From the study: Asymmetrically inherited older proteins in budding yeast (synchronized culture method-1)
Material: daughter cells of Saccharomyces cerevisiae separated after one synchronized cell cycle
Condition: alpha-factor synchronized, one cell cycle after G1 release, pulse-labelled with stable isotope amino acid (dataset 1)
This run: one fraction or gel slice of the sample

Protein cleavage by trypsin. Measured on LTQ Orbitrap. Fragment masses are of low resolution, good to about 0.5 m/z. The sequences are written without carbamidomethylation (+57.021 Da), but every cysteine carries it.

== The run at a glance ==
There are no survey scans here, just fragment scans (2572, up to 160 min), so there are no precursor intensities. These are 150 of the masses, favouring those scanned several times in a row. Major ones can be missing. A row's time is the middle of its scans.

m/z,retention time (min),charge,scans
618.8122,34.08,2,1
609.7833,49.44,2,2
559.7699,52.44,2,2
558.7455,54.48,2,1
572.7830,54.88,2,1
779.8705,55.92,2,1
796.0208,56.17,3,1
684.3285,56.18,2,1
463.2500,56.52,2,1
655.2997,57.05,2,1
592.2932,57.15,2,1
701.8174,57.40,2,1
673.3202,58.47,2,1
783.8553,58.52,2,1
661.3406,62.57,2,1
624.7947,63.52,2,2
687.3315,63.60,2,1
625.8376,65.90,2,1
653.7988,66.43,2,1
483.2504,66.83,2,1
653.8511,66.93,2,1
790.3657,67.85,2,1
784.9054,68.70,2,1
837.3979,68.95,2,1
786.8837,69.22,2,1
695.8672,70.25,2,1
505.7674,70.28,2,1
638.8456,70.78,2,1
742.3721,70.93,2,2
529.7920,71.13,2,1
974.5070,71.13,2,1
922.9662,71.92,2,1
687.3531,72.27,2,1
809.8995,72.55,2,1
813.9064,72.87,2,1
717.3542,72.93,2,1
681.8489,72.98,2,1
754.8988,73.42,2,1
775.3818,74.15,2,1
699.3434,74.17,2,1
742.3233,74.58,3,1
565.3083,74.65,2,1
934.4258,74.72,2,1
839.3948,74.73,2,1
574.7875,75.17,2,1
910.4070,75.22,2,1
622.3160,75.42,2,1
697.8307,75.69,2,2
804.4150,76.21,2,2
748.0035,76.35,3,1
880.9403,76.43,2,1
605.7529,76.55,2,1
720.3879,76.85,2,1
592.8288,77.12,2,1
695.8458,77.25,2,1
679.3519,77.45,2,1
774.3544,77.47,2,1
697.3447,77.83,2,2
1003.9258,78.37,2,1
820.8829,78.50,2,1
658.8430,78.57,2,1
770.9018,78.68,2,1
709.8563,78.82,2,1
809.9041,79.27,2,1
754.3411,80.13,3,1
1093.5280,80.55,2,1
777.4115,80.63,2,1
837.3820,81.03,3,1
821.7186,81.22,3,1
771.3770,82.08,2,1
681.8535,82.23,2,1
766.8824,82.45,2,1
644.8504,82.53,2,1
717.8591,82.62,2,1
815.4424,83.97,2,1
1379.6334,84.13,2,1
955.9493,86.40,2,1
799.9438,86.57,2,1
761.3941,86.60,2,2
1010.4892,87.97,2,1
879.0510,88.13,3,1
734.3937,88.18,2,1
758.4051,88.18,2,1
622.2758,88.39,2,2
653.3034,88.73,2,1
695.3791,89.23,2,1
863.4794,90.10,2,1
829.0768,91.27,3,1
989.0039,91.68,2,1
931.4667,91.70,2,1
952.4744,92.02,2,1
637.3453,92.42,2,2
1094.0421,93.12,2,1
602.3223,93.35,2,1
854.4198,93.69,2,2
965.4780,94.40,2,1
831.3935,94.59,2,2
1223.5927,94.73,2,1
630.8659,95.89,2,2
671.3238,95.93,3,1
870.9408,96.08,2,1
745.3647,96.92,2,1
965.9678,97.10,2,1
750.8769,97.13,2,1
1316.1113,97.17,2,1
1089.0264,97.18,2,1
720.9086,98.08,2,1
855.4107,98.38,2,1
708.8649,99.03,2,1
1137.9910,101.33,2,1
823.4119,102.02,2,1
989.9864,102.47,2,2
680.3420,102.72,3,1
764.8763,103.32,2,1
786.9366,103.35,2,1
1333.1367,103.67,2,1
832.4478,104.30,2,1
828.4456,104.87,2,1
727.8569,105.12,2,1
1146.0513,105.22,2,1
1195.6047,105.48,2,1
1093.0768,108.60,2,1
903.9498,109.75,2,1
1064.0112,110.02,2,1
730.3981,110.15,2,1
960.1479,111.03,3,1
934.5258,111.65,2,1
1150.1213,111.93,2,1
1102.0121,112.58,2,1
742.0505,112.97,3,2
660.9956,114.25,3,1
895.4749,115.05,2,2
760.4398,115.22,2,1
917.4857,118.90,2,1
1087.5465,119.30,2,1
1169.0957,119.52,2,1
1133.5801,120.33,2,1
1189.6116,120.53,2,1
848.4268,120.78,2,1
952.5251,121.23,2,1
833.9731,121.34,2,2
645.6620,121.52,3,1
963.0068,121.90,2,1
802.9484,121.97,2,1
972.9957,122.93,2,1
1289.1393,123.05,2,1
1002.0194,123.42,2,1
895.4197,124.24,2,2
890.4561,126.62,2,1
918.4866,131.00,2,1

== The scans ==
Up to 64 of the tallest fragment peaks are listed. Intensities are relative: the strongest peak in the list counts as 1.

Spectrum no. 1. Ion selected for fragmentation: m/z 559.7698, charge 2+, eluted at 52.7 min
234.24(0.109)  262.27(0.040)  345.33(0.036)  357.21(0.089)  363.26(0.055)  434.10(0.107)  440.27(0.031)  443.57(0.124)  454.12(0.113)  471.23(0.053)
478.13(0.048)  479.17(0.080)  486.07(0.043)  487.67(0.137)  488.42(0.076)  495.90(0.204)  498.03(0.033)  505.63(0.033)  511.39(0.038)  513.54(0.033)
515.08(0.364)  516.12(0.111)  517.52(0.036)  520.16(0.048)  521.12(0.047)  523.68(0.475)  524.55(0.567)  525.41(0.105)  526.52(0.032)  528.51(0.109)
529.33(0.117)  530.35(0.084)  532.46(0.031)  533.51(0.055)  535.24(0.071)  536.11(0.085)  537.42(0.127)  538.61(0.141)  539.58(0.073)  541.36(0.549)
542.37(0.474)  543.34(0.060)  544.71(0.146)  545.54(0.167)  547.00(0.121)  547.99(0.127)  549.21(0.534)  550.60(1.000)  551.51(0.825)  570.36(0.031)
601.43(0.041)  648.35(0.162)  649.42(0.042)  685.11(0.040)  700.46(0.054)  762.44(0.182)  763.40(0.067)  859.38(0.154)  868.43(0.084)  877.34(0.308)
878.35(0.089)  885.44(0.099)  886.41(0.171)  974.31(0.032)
Candidate: AGLDNVDAESK (0.99)
From: Eukaryotic translation initiation factor 2 subunit beta (SUI3, P09064)
Assignments:
* 234.24 = y2
* 357.21 = b4
* 363.26 = y3
* 434.10 = y4
* 454.12 = b5-NH3
* 471.23 = b5
* 495.90 = y9^2
* 524.55 = y10^2
* 549.21 = y5
* 550.60 = p-H2O^2
* 570.36 = b6
* 648.35 = y6
* 649.42 = y6 13C
* 685.11 = b7
* 762.44 = y7
* 763.40 = y7 13C
* 859.38 = y8-H2O
* 868.43 = b9-NH3
* 877.34 = y8
* 878.35 = y8 13C
* 885.44 = b9

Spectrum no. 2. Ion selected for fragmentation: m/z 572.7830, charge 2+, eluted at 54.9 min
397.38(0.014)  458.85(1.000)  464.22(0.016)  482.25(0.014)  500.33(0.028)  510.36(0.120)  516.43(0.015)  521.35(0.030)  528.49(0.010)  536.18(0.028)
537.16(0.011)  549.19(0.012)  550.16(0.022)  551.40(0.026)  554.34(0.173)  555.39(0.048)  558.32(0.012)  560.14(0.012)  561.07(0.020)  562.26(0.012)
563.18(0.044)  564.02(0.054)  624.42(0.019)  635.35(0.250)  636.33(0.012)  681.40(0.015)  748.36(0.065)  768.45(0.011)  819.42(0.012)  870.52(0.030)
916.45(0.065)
Candidate: LDPALGGGSSDR (0.99)
From: Eukaryotic translation initiation factor 4B (TIF3, P34167)
Assignments:
* 458.85 = y10^2
* 464.22 = y4
* 510.36 = b5
* 521.35 = y5
* 564.02 = p-H2O^2
* 624.42 = b7
* 635.35 = y7
* 636.33 = y7 13C
* 681.40 = b8
* 748.36 = y8
* 768.45 = b9
* 916.45 = y10

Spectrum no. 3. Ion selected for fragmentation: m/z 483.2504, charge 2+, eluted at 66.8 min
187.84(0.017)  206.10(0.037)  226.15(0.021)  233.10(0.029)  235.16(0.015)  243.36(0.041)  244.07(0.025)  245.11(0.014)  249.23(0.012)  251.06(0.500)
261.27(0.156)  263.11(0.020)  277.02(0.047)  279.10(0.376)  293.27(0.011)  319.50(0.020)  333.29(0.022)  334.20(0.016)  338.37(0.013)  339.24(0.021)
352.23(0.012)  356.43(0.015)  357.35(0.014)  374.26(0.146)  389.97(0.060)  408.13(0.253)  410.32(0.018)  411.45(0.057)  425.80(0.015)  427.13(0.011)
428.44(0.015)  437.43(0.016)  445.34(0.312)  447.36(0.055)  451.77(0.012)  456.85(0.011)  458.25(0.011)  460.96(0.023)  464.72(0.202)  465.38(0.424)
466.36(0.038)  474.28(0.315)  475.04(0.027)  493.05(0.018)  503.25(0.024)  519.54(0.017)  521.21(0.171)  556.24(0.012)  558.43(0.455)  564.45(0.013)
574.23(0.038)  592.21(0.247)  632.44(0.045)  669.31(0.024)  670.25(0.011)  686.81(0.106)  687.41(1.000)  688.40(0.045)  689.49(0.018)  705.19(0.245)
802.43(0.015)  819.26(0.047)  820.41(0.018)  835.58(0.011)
Candidate: DYELAINK (0.99)
From: Small glutamine-rich tetratricopeptide repeat-containing protein 2 (SGT2, Q12118)
Assignments:
* 244.07 = y2-NH3
* 251.06 = a2
* 261.27 = y2
* 279.10 = b2
* 374.26 = y3
* 408.13 = b3
* 445.34 = y4
* 474.28 = p-H2O^2
* 503.25 = b4-H2O
* 521.21 = b4
* 558.43 = y5
* 574.23 = b5-H2O
* 592.21 = b5
* 669.31 = y6-H2O
* 670.25 = y6-H2O 13C
* 687.41 = y6
* 688.40 = y6 13C
* 705.19 = b6
* 819.26 = b7
* 820.41 = b7 13C

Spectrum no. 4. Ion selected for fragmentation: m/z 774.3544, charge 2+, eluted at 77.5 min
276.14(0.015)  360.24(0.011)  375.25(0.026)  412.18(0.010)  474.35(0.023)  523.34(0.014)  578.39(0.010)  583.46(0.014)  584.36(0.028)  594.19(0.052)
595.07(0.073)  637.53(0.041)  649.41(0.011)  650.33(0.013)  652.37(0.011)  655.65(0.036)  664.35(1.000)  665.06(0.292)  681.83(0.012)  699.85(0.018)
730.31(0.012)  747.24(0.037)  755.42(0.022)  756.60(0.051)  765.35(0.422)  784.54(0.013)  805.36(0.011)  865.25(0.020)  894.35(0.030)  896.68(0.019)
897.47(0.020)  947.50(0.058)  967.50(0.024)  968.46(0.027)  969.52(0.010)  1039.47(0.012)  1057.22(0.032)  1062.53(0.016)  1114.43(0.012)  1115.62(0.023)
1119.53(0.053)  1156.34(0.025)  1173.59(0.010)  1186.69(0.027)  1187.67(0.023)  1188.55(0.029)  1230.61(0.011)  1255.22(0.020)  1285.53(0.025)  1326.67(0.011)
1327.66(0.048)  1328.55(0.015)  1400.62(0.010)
Candidate: QGDQGDYFYVVEK (0.99)
From: cAMP-dependent protein kinase regulatory subunit (BCY1, P07278)
Assignments:
* 276.14 = y2
* 375.25 = y3
* 474.35 = y4
* 584.36 = b6-NH3
* 637.53 = y5
* 747.24 = b7-NH3
* 765.35 = p-H2O^2
* 894.35 = b8-NH3
* 947.50 = y7
* 1119.53 = y9
* 1156.34 = b10-NH3

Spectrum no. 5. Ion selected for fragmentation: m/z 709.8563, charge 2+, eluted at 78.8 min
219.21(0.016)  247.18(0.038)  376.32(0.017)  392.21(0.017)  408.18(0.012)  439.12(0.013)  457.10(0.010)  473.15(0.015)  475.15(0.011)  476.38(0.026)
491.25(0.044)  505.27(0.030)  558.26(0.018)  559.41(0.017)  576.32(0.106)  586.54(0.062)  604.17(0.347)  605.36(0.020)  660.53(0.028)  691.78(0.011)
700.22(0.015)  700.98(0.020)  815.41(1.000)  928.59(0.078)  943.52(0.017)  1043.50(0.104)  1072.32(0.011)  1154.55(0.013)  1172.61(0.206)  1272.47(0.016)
Candidate: VFEDIPIEEAEK (0.99)
From: Hsp90 co-chaperone Cdc37 (CDC37, P06101)
Assignments:
* 247.18 = b2
* 476.38 = y4
* 491.25 = b4
* 576.32 = a5
* 604.17 = b5
* 660.53 = y11^2
* 815.41 = y7
* 928.59 = y8
* 943.52 = b8
* 1043.50 = y9
* 1172.61 = y10

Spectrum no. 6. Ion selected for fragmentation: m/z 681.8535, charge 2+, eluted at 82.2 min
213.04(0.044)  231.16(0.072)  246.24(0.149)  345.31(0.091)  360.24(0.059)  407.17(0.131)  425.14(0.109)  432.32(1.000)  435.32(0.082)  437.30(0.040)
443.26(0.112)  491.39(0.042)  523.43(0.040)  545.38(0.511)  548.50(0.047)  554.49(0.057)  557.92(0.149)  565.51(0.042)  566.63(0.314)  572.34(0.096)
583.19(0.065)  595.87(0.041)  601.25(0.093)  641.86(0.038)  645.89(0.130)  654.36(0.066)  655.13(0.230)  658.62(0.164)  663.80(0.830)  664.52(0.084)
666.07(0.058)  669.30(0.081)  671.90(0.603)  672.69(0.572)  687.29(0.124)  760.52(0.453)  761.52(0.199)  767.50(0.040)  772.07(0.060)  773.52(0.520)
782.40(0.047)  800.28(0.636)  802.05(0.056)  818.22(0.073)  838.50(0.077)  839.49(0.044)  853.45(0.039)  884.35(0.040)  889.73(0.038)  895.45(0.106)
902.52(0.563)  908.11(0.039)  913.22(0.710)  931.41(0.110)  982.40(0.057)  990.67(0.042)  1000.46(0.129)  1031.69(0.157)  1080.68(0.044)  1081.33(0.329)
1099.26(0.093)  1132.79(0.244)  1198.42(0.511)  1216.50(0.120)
Candidate: ETTEEDIISVVK (0.99)
From: Myosin-2 (MYO2, P19524)
Assignments:
* 213.04 = b2-H2O
* 231.16 = b2
* 246.24 = y2
* 345.31 = y3
* 432.32 = y4
* 443.26 = b4-H2O
* 545.38 = y5
* 557.92 = y10-H2O^2
* 572.34 = b5-H2O
* 658.62 = y6
* 687.29 = b6-H2O
* 773.52 = y7
* 800.28 = b7-H2O
* 902.52 = y8
* 931.41 = b8
* 1000.46 = b9-H2O
* 1031.69 = y9
* 1132.79 = y10
* 1216.50 = b11

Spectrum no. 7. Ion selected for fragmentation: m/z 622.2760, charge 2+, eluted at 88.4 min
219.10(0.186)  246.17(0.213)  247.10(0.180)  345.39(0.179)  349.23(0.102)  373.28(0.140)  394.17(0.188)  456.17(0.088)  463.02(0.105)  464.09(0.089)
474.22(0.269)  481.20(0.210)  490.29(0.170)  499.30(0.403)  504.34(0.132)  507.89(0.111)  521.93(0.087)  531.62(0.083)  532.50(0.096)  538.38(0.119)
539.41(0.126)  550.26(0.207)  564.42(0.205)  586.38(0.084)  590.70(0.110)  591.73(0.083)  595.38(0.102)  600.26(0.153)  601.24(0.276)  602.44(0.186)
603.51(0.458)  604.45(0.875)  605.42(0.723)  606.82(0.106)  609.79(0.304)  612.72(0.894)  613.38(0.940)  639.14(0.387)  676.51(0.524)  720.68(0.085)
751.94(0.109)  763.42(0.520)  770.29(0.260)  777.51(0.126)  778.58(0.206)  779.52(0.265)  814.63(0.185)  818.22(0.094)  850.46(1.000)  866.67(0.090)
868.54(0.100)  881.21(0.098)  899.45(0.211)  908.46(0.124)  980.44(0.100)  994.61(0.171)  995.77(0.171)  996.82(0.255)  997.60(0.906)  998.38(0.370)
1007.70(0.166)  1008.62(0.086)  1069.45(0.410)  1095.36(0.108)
Candidate: DMFSSAMEVAR (0.99)
From: Ribosome biogenesis protein BMS1 (BMS1, Q08965)
Assignments:
* 219.10 = a2
* 246.17 = y2
* 247.10 = b2
* 345.39 = y3
* 394.17 = b3
* 474.22 = y4
* 481.20 = b4
* 499.30 = y9^2
* 550.26 = b5-H2O
* 613.38 = p-H2O^2
* 639.14 = b6
* 676.51 = y6
* 763.42 = y7
* 770.29 = b7
* 850.46 = y8
* 899.45 = b8
* 980.44 = b9-H2O or y9-NH3
* 997.60 = y9
* 1069.45 = b10

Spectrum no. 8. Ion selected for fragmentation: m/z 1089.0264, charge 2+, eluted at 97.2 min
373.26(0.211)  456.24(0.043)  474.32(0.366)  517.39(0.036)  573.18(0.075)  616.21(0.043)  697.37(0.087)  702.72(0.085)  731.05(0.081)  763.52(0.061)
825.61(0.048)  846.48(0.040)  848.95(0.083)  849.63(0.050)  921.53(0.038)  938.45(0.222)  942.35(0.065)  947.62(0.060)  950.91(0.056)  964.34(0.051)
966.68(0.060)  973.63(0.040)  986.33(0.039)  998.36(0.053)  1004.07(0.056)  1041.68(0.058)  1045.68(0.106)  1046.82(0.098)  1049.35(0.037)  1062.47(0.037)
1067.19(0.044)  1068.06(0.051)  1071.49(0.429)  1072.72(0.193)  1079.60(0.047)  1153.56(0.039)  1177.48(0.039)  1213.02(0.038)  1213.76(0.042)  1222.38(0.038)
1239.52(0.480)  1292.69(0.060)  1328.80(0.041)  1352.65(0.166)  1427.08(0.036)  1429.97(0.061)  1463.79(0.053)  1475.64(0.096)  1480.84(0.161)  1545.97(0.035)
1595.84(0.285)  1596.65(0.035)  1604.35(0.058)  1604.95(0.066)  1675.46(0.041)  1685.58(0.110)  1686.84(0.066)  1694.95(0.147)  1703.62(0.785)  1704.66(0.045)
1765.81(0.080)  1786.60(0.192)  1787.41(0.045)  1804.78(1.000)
Candidate: AVIQAVDQICDDFEVTPEK (0.99)
From: Glucokinase-1 (GLK1, P17709)
Assignments:
* 373.26 = y3
* 456.24 = y4-H2O
* 474.32 = y4
* 573.18 = y5
* 697.37 = b7
* 702.72 = y6
* 825.61 = b8
* 849.63 = y7
* 921.53 = b9-NH3
* 938.45 = b9
* 964.34 = y8
* 1004.07 = y17^2
* 1062.47 = y9-NH3
* 1079.60 = y9
* 1213.76 = b11
* 1222.38 = y10-NH3
* 1239.52 = y10
* 1328.80 = b12
* 1352.65 = y11
* 1463.79 = y12-NH3
* 1475.64 = b13
* 1480.84 = y12
* 1595.84 = y13
* 1596.65 = y13 13C
* 1686.84 = b15-NH3
* 1694.95 = y14
* 1703.62 = b15
* 1704.66 = b15 13C
* 1765.81 = y15
* 1804.78 = b16

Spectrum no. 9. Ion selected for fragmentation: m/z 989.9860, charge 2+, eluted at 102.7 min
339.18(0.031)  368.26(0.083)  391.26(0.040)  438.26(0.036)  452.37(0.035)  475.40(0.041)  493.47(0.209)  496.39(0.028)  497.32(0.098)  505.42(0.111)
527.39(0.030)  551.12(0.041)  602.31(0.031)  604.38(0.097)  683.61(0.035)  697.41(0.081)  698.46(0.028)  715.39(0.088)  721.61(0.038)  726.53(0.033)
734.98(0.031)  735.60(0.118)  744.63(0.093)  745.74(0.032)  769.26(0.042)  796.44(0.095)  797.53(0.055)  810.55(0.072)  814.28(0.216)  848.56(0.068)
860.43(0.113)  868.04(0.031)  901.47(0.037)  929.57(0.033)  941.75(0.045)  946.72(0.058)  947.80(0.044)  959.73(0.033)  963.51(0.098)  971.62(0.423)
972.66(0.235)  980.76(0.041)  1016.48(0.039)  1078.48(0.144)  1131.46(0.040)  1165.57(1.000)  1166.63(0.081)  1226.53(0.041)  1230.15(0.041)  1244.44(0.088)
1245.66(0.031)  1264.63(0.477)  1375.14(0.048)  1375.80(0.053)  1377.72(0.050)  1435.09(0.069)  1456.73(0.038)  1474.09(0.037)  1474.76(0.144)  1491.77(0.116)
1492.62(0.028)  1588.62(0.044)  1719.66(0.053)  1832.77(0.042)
Candidate: IMDQGGLVSDDIMVNMIK (0.99)
From: Adenylate kinase (ADK1, P07170)
Assignments:
* 391.26 = y3
* 505.42 = y4
* 527.39 = b5-H2O
* 602.31 = b6
* 604.38 = y5
* 697.41 = b7-H2O
* 715.39 = b7
* 735.60 = y6
* 796.44 = b8-H2O
* 810.55 = y15^2
* 814.28 = b8
* 848.56 = y7
* 868.04 = y16^2
* 901.47 = b9
* 963.51 = y8
* 1016.48 = b10
* 1078.48 = y9
* 1131.46 = b11
* 1165.57 = y10
* 1166.63 = y10 13C
* 1226.53 = b12-H2O
* 1244.44 = b12
* 1264.63 = y11
* 1375.80 = b13
* 1377.72 = y12
* 1456.73 = b14-H2O
* 1474.76 = b14
* 1491.77 = y14
* 1492.62 = y14 13C
* 1588.62 = b15
* 1719.66 = b16
* 1832.77 = b17

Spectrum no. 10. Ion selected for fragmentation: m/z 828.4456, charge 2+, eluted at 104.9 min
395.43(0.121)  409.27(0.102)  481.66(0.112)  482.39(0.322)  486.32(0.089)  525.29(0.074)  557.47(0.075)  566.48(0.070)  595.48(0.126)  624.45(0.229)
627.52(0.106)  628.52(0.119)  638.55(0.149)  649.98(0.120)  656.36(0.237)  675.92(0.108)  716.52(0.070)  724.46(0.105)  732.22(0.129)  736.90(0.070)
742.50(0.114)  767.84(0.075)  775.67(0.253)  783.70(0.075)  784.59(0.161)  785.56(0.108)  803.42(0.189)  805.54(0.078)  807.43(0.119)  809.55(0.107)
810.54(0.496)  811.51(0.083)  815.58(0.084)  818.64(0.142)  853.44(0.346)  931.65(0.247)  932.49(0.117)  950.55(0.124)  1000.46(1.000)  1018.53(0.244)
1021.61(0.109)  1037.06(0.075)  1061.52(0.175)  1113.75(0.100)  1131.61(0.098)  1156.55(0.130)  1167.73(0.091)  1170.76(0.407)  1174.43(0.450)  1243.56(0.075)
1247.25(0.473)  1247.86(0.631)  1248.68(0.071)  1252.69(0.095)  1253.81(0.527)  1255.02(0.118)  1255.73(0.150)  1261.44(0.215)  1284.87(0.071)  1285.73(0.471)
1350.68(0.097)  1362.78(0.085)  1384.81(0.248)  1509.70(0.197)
Candidate: TAVVDGIFEEISLEK(+6) (0.99)
From: Peroxiredoxin TSA2 (TSA2, Q04120)
Assignments:
* 395.43 = y3
* 482.39 = y4
* 486.32 = b5
* 525.29 = b6-H2O
* 557.47 = y9^2
* 595.48 = y5
* 656.36 = b7
* 724.46 = y6
* 742.50 = y13^2
* 803.42 = b8
* 853.44 = y7
* 1000.46 = y8
* 1061.52 = b10
* 1113.75 = y9
* 1156.55 = b11-H2O
* 1170.76 = y10
* 1174.43 = b11
* 1243.56 = b12-H2O
* 1261.44 = b12
* 1285.73 = y11
* 1384.81 = y12

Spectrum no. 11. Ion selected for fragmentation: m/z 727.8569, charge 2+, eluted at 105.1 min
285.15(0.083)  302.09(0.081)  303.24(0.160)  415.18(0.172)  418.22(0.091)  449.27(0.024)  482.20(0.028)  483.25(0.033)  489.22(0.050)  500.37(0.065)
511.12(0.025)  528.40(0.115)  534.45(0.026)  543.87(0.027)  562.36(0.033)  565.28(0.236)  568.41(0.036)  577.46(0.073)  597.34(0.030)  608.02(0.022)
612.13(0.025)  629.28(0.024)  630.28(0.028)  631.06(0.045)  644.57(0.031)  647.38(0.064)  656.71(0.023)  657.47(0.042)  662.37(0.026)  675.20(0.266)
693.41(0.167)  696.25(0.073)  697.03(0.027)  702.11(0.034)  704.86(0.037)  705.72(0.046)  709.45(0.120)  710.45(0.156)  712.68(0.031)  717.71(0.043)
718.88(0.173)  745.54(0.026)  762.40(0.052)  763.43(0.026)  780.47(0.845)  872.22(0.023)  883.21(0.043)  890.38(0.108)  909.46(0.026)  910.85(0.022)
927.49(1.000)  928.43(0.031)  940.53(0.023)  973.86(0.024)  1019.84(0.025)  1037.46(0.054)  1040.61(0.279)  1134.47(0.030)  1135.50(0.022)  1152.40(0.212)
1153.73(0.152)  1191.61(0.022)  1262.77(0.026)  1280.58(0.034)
Candidate: WDLLFSQFDQR (0.98)
From: Glutamate 5-kinase (PRO1, P32264)
Assignments:
* 285.15 = y2-H2O
* 302.09 = b2
* 303.24 = y2
* 415.18 = b3
* 418.22 = y3
* 500.37 = a4
* 528.40 = b4
* 565.28 = y4
* 647.38 = a5
* 657.47 = b5-H2O
* 675.20 = b5 or y5-H2O
* 693.41 = y5
* 718.88 = p-H2O^2
* 780.47 = y6
* 890.38 = b7
* 909.46 = y7-H2O
* 927.49 = y7
* 928.43 = y7 13C
* 1037.46 = b8
* 1040.61 = y8
* 1134.47 = b9-H2O
* 1152.40 = b9
* 1153.73 = y9
* 1280.58 = b10

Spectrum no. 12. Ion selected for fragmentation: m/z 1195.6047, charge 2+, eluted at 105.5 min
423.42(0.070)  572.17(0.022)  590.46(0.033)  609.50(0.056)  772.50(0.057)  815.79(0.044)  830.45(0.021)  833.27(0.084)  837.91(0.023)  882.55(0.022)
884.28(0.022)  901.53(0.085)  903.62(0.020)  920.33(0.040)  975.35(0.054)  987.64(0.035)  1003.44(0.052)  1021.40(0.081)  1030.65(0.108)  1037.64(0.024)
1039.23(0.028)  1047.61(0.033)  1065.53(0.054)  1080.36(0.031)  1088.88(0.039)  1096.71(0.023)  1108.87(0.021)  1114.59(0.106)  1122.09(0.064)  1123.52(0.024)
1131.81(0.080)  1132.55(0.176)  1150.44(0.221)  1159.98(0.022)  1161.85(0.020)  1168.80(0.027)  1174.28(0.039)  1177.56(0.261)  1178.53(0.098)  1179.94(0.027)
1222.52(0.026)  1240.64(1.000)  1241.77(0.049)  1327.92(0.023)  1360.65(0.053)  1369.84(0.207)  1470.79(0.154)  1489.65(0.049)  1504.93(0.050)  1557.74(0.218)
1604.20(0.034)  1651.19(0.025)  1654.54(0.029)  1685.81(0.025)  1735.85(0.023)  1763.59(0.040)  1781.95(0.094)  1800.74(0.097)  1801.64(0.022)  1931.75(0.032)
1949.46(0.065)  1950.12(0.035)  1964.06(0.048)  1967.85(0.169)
Candidate: TLVLYDQSTEPLEEYSVYLK (0.99)
From: Dolichyl-diphosphooligosaccharide--protein glycosyltransferase subunit WBP1 (WBP1, P33767)
Assignments:
* 423.42 = y3
* 590.46 = b5
* 609.50 = y5
* 772.50 = y6
* 833.27 = b7
* 901.53 = y7
* 903.62 = b8-NH3
* 920.33 = b8
* 1003.44 = b9-H2O
* 1021.40 = b9
* 1030.65 = y8
* 1039.23 = y17^2
* 1132.55 = b10-H2O
* 1150.44 = b10
* 1222.52 = y10-H2O
* 1240.64 = y10
* 1241.77 = y10 13C
* 1360.65 = b12
* 1369.84 = y11
* 1470.79 = y12
* 1489.65 = b13
* 1557.74 = y13
* 1685.81 = y14
* 1781.95 = b15
* 1800.74 = y15
* 1801.64 = y15 13C
* 1950.12 = b17-H2O
* 1964.06 = y16
* 1967.85 = b17

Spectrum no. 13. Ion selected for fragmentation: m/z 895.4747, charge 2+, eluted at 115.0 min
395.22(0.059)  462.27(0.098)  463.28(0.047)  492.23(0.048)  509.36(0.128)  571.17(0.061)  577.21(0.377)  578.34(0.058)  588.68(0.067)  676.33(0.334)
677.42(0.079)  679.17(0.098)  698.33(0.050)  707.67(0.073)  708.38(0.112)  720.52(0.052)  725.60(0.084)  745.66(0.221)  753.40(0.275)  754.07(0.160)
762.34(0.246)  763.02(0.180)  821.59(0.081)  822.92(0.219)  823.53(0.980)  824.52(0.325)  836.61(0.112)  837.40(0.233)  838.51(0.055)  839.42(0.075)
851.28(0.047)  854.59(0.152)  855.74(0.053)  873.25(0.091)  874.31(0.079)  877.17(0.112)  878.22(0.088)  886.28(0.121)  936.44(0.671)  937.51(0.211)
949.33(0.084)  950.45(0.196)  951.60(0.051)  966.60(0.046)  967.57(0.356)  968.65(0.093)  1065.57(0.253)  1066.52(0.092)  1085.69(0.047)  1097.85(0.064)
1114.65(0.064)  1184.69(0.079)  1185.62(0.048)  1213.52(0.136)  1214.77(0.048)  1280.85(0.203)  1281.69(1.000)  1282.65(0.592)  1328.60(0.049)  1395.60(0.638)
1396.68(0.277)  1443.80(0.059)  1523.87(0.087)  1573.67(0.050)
Candidate: EDVFSKMVFHKIGPR (0.90)
From: ERAD-associated E3 ubiquitin-protein ligase DOA10 (SSM4, P40318)
Assignments:
* 707.67 = y6
* 837.40 = b7
* 838.51 = b7 13C
* 854.59 = y7
* 855.74 = y7 13C
* 886.28 = p-H2O^2
* 936.44 = b8
* 937.51 = b8 13C
* 1065.57 = b9-H2O
* 1443.80 = b12-H2O

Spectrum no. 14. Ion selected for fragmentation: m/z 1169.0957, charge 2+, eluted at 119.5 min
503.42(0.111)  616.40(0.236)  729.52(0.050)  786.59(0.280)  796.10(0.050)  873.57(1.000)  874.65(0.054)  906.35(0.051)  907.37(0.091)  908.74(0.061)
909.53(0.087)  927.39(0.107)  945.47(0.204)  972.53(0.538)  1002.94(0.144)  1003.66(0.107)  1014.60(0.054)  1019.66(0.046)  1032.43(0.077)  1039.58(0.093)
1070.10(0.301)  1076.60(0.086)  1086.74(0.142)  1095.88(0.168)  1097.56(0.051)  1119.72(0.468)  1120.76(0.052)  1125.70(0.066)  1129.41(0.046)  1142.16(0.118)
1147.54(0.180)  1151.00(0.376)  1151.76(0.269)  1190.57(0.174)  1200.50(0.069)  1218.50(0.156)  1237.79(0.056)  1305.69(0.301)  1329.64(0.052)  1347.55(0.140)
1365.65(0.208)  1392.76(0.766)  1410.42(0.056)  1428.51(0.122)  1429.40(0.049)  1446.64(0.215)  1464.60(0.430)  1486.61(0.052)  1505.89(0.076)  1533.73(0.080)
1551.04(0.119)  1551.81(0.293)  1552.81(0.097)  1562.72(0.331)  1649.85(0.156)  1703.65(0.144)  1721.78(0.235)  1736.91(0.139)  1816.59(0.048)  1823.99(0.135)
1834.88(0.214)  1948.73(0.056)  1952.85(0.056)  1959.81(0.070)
Candidate: VVGEESSSGLSDAFVSGILNEIK (0.99)
From: 3'(2'),5'-bisphosphate nucleotidase (MET22, P32179)
Assignments:
* 503.42 = y4
* 616.40 = y5
* 729.52 = y6
* 786.59 = y7
* 873.57 = y8
* 874.65 = y8 13C
* 927.39 = b10-H2O
* 945.47 = b10
* 972.53 = y9
* 1014.60 = b11-H2O
* 1032.43 = b11
* 1070.10 = y21^2
* 1119.72 = y10 or y22^2
* 1129.41 = b12-H2O
* 1147.54 = b12
* 1190.57 = y11 or a13
* 1200.50 = b13-H2O
* 1218.50 = b13
* 1305.69 = y12
* 1347.55 = b14-H2O
* 1365.65 = b14
* 1392.76 = y13
* 1446.64 = b15-H2O
* 1464.60 = b15
* 1505.89 = y14
* 1533.73 = b16-H2O
* 1551.81 = b16
* 1552.81 = b16 13C
* 1562.72 = y15
* 1649.85 = y16
* 1721.78 = b18
* 1736.91 = y17
* 1823.99 = y18
* 1834.88 = b19
* 1952.85 = y19

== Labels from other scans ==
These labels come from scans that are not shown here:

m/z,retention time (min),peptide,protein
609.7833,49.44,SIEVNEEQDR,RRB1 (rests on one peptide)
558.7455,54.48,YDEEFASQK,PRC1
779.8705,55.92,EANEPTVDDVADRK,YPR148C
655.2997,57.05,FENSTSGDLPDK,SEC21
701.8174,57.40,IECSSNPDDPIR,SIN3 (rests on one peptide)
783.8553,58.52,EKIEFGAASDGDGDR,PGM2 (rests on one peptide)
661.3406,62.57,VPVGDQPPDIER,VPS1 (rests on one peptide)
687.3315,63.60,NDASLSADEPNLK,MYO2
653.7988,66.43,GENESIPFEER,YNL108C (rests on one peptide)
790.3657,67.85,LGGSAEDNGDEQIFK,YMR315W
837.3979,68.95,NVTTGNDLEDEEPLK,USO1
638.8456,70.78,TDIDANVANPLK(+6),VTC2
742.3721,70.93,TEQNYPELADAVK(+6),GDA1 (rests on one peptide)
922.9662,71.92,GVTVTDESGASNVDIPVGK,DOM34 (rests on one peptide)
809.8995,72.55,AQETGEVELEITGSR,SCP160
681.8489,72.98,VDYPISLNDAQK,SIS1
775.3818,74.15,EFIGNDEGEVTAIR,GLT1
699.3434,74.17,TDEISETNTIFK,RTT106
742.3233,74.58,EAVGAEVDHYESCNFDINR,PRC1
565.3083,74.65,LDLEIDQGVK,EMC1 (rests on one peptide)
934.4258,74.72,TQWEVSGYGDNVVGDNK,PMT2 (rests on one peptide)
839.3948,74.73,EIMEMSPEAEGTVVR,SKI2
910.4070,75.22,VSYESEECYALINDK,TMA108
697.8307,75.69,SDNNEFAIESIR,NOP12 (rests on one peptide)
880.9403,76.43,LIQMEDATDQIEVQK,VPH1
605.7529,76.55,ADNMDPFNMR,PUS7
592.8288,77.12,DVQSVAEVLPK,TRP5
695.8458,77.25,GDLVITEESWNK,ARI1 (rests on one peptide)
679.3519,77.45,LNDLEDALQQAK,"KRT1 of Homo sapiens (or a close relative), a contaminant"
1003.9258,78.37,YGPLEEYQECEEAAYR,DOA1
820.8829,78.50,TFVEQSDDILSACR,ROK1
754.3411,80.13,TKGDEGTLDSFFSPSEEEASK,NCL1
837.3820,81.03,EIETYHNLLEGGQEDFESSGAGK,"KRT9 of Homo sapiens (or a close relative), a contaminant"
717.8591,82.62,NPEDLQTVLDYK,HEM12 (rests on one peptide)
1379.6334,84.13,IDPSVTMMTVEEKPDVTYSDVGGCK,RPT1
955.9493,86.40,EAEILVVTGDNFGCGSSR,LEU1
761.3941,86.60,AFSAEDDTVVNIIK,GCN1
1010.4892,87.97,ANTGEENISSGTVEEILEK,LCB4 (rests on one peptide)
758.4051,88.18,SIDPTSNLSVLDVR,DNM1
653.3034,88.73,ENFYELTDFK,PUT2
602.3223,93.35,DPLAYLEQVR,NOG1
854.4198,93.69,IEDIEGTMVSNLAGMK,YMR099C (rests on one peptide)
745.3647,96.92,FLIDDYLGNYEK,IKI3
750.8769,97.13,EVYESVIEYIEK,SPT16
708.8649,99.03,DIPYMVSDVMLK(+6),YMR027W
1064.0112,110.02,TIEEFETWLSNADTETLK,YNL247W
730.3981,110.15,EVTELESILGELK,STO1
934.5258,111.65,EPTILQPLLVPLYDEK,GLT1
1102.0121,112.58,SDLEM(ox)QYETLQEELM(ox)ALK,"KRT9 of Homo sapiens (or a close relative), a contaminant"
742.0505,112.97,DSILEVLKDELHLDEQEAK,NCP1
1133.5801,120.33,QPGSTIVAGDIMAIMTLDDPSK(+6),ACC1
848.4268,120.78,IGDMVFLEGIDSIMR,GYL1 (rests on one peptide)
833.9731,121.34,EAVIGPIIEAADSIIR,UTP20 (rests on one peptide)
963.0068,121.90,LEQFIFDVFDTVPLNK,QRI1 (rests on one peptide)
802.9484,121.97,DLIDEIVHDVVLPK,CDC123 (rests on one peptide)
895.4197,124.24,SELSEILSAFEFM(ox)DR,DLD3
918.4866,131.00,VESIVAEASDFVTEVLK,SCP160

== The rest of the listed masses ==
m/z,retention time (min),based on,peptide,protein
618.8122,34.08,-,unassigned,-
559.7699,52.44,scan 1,AGLDNVDAESK,SUI3
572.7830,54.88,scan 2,LDPALGGGSSDR,TIF3
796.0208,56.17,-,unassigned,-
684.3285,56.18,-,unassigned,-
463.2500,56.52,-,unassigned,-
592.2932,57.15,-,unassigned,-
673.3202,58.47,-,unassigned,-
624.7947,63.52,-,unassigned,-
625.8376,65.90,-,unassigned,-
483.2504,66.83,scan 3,DYELAINK,SGT2
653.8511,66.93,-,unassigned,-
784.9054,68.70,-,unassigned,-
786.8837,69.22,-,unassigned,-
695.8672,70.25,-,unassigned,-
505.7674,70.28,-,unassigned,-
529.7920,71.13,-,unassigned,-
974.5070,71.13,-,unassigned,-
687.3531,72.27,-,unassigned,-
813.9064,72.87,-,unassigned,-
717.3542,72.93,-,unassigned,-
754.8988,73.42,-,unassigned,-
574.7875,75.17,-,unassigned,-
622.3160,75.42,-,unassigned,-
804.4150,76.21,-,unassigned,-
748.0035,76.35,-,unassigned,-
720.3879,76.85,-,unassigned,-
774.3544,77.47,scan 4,QGDQGDYFYVVEK,BCY1
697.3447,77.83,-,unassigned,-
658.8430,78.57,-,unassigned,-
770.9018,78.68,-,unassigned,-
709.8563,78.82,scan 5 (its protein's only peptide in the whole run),VFEDIPIEEAEK,CDC37 (rests on one peptide)
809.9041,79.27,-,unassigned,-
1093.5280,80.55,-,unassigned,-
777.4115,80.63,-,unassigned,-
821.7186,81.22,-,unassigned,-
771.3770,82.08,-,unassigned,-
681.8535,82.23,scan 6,ETTEEDIISVVK,MYO2
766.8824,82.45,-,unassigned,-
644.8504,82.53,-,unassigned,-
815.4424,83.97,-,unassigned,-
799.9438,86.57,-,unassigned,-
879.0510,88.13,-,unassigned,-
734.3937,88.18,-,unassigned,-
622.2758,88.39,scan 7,DMFSSAMEVAR,BMS1
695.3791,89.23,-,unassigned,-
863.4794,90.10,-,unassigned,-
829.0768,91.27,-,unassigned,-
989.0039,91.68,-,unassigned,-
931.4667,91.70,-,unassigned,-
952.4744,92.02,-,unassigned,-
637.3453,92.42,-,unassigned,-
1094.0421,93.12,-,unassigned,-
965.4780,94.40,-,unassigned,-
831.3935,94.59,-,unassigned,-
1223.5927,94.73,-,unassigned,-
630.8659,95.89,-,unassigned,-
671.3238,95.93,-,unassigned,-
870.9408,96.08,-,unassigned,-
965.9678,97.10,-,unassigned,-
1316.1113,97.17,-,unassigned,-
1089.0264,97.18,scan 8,AVIQAVDQICDDFEVTPEK,GLK1
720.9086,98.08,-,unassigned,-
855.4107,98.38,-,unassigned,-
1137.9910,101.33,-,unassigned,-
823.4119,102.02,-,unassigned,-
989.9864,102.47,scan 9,IMDQGGLVSDDIMVNMIK,ADK1
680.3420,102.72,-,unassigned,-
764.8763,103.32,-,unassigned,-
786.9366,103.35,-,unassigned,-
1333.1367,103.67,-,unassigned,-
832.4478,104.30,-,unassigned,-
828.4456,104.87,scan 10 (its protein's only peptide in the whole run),TAVVDGIFEEISLEK(+6),TSA2 (rests on one peptide)
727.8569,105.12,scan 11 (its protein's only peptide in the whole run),WDLLFSQFDQR,PRO1 (rests on one peptide)
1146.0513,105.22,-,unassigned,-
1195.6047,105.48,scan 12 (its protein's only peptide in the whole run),TLVLYDQSTEPLEEYSVYLK,WBP1 (rests on one peptide)
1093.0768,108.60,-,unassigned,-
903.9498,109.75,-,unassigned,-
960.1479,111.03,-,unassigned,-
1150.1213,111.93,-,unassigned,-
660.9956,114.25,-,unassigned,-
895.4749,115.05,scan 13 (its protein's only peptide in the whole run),EDVFSKMVFHKIGPR,SSM4 (rests on one peptide)
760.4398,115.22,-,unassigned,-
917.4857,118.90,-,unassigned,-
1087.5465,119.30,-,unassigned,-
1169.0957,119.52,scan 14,VVGEESSSGLSDAFVSGILNEIK,MET22
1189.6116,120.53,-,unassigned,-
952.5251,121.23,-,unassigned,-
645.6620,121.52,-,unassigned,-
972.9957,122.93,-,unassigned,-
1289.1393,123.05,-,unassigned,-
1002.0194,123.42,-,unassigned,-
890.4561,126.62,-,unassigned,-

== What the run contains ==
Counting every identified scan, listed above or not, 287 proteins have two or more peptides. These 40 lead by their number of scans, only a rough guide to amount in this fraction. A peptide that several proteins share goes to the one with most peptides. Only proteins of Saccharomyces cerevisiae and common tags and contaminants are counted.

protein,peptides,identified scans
"Heat shock protein SSA2 (SSA2, P10592)",10,29
"Pyruvate decarboxylase isozyme 1 (PDC1, P06169)",2,29
"Phosphoglycerate kinase (PGK1, P00560)",5,26
"Peroxiredoxin AHP1 (AHP1, P38013)",3,26
"Ribosome-associated molecular chaperone SSB2 (SSB2, P40150) (or a close relative)",8,21
"Elongation factor 2 (EFT1, P32324)",11,17
"Pyruvate kinase 1 (CDC19, P00549)",6,17
"Phosphoglycerate mutase 1 (GPM1, P00950)",2,16
"eIF-2-alpha kinase activator GCN1 (GCN1, P33892)",13,15
"Fatty acid synthase subunit beta (FAS1, P07149)",9,10
"Leucine--tRNA ligase, cytoplasmic (CDC60, P26637)",8,10
"Eukaryotic translation initiation factor 4B (TIF3, P34167)",6,9
"Multifunctional protein URA2 (URA2, P07259)",8,8
"ATP-dependent molecular chaperone HSC82 (HSC82, P15108)",7,8
"ATP-dependent 6-phosphofructokinase subunit beta (PFK2, P16862)",5,8
"Elongation factor 3A (YEF3, P16521)",5,8
"ATP-dependent 6-phosphofructokinase subunit alpha (PFK1, P16861)",5,8
"Keratin, type I cytoskeletal 10 (KRT10, P13645, Homo sapiens), a common contaminant",5,8
"Keratin, type II cytoskeletal 1 (KRT1, P04264, Homo sapiens), a common contaminant",4,8
"Multisubstrate pseudouridine synthase 7 (PUS7, Q08647)",7,7
"Clathrin heavy chain (CHC1, P22137)",7,7
"Acetyl-CoA carboxylase (ACC1, Q00955)",6,7
"Protein SCP160 (SCP160, P06105)",5,7
"Obg-like ATPase 1 (OLA1, P38219)",4,7
"Heat shock protein homolog SSE1 (SSE1, P32589)",4,7
"Keratin, type I cytoskeletal 9 (KRT9, P35527, Homo sapiens), a common contaminant",4,7
"5-methyltetrahydropteroyltriglutamate--homocysteine methyltransferase (MET6, P05694)",3,7
"rRNA biogenesis protein RRP5 (RRP5, Q05022)",6,6
"Protein transport protein SEC31 (SEC31, P38968)",6,6
"Protein disulfide-isomerase (PDI1, P17967)",5,6
"Glycine--tRNA ligase 1, mitochondrial (GRS1, P38088)",5,6
"Glutamate synthase [NADH] (GLT1, Q12680)",5,6
"Ubiquitin-activating enzyme E1 1 (UBA1, P22515)",5,6
"Heat shock protein 78, mitochondrial (HSP78, P33416)",5,6
"Serine--tRNA ligase, cytoplasmic (SES1, P07284)",5,6
"Adenylate kinase (ADK1, P07170)",4,6
"D-2-hydroxyglutarate--pyruvate transhydrogenase DLD3 (DLD3, P39976)",4,6
"Enolase 2 (ENO2, P00925)",4,6
"Inosine-5'-monophosphate dehydrogenase 3 (IMD3, P50095)",4,6
"Nucleolar protein 56 (NOP56, Q12460)",5,5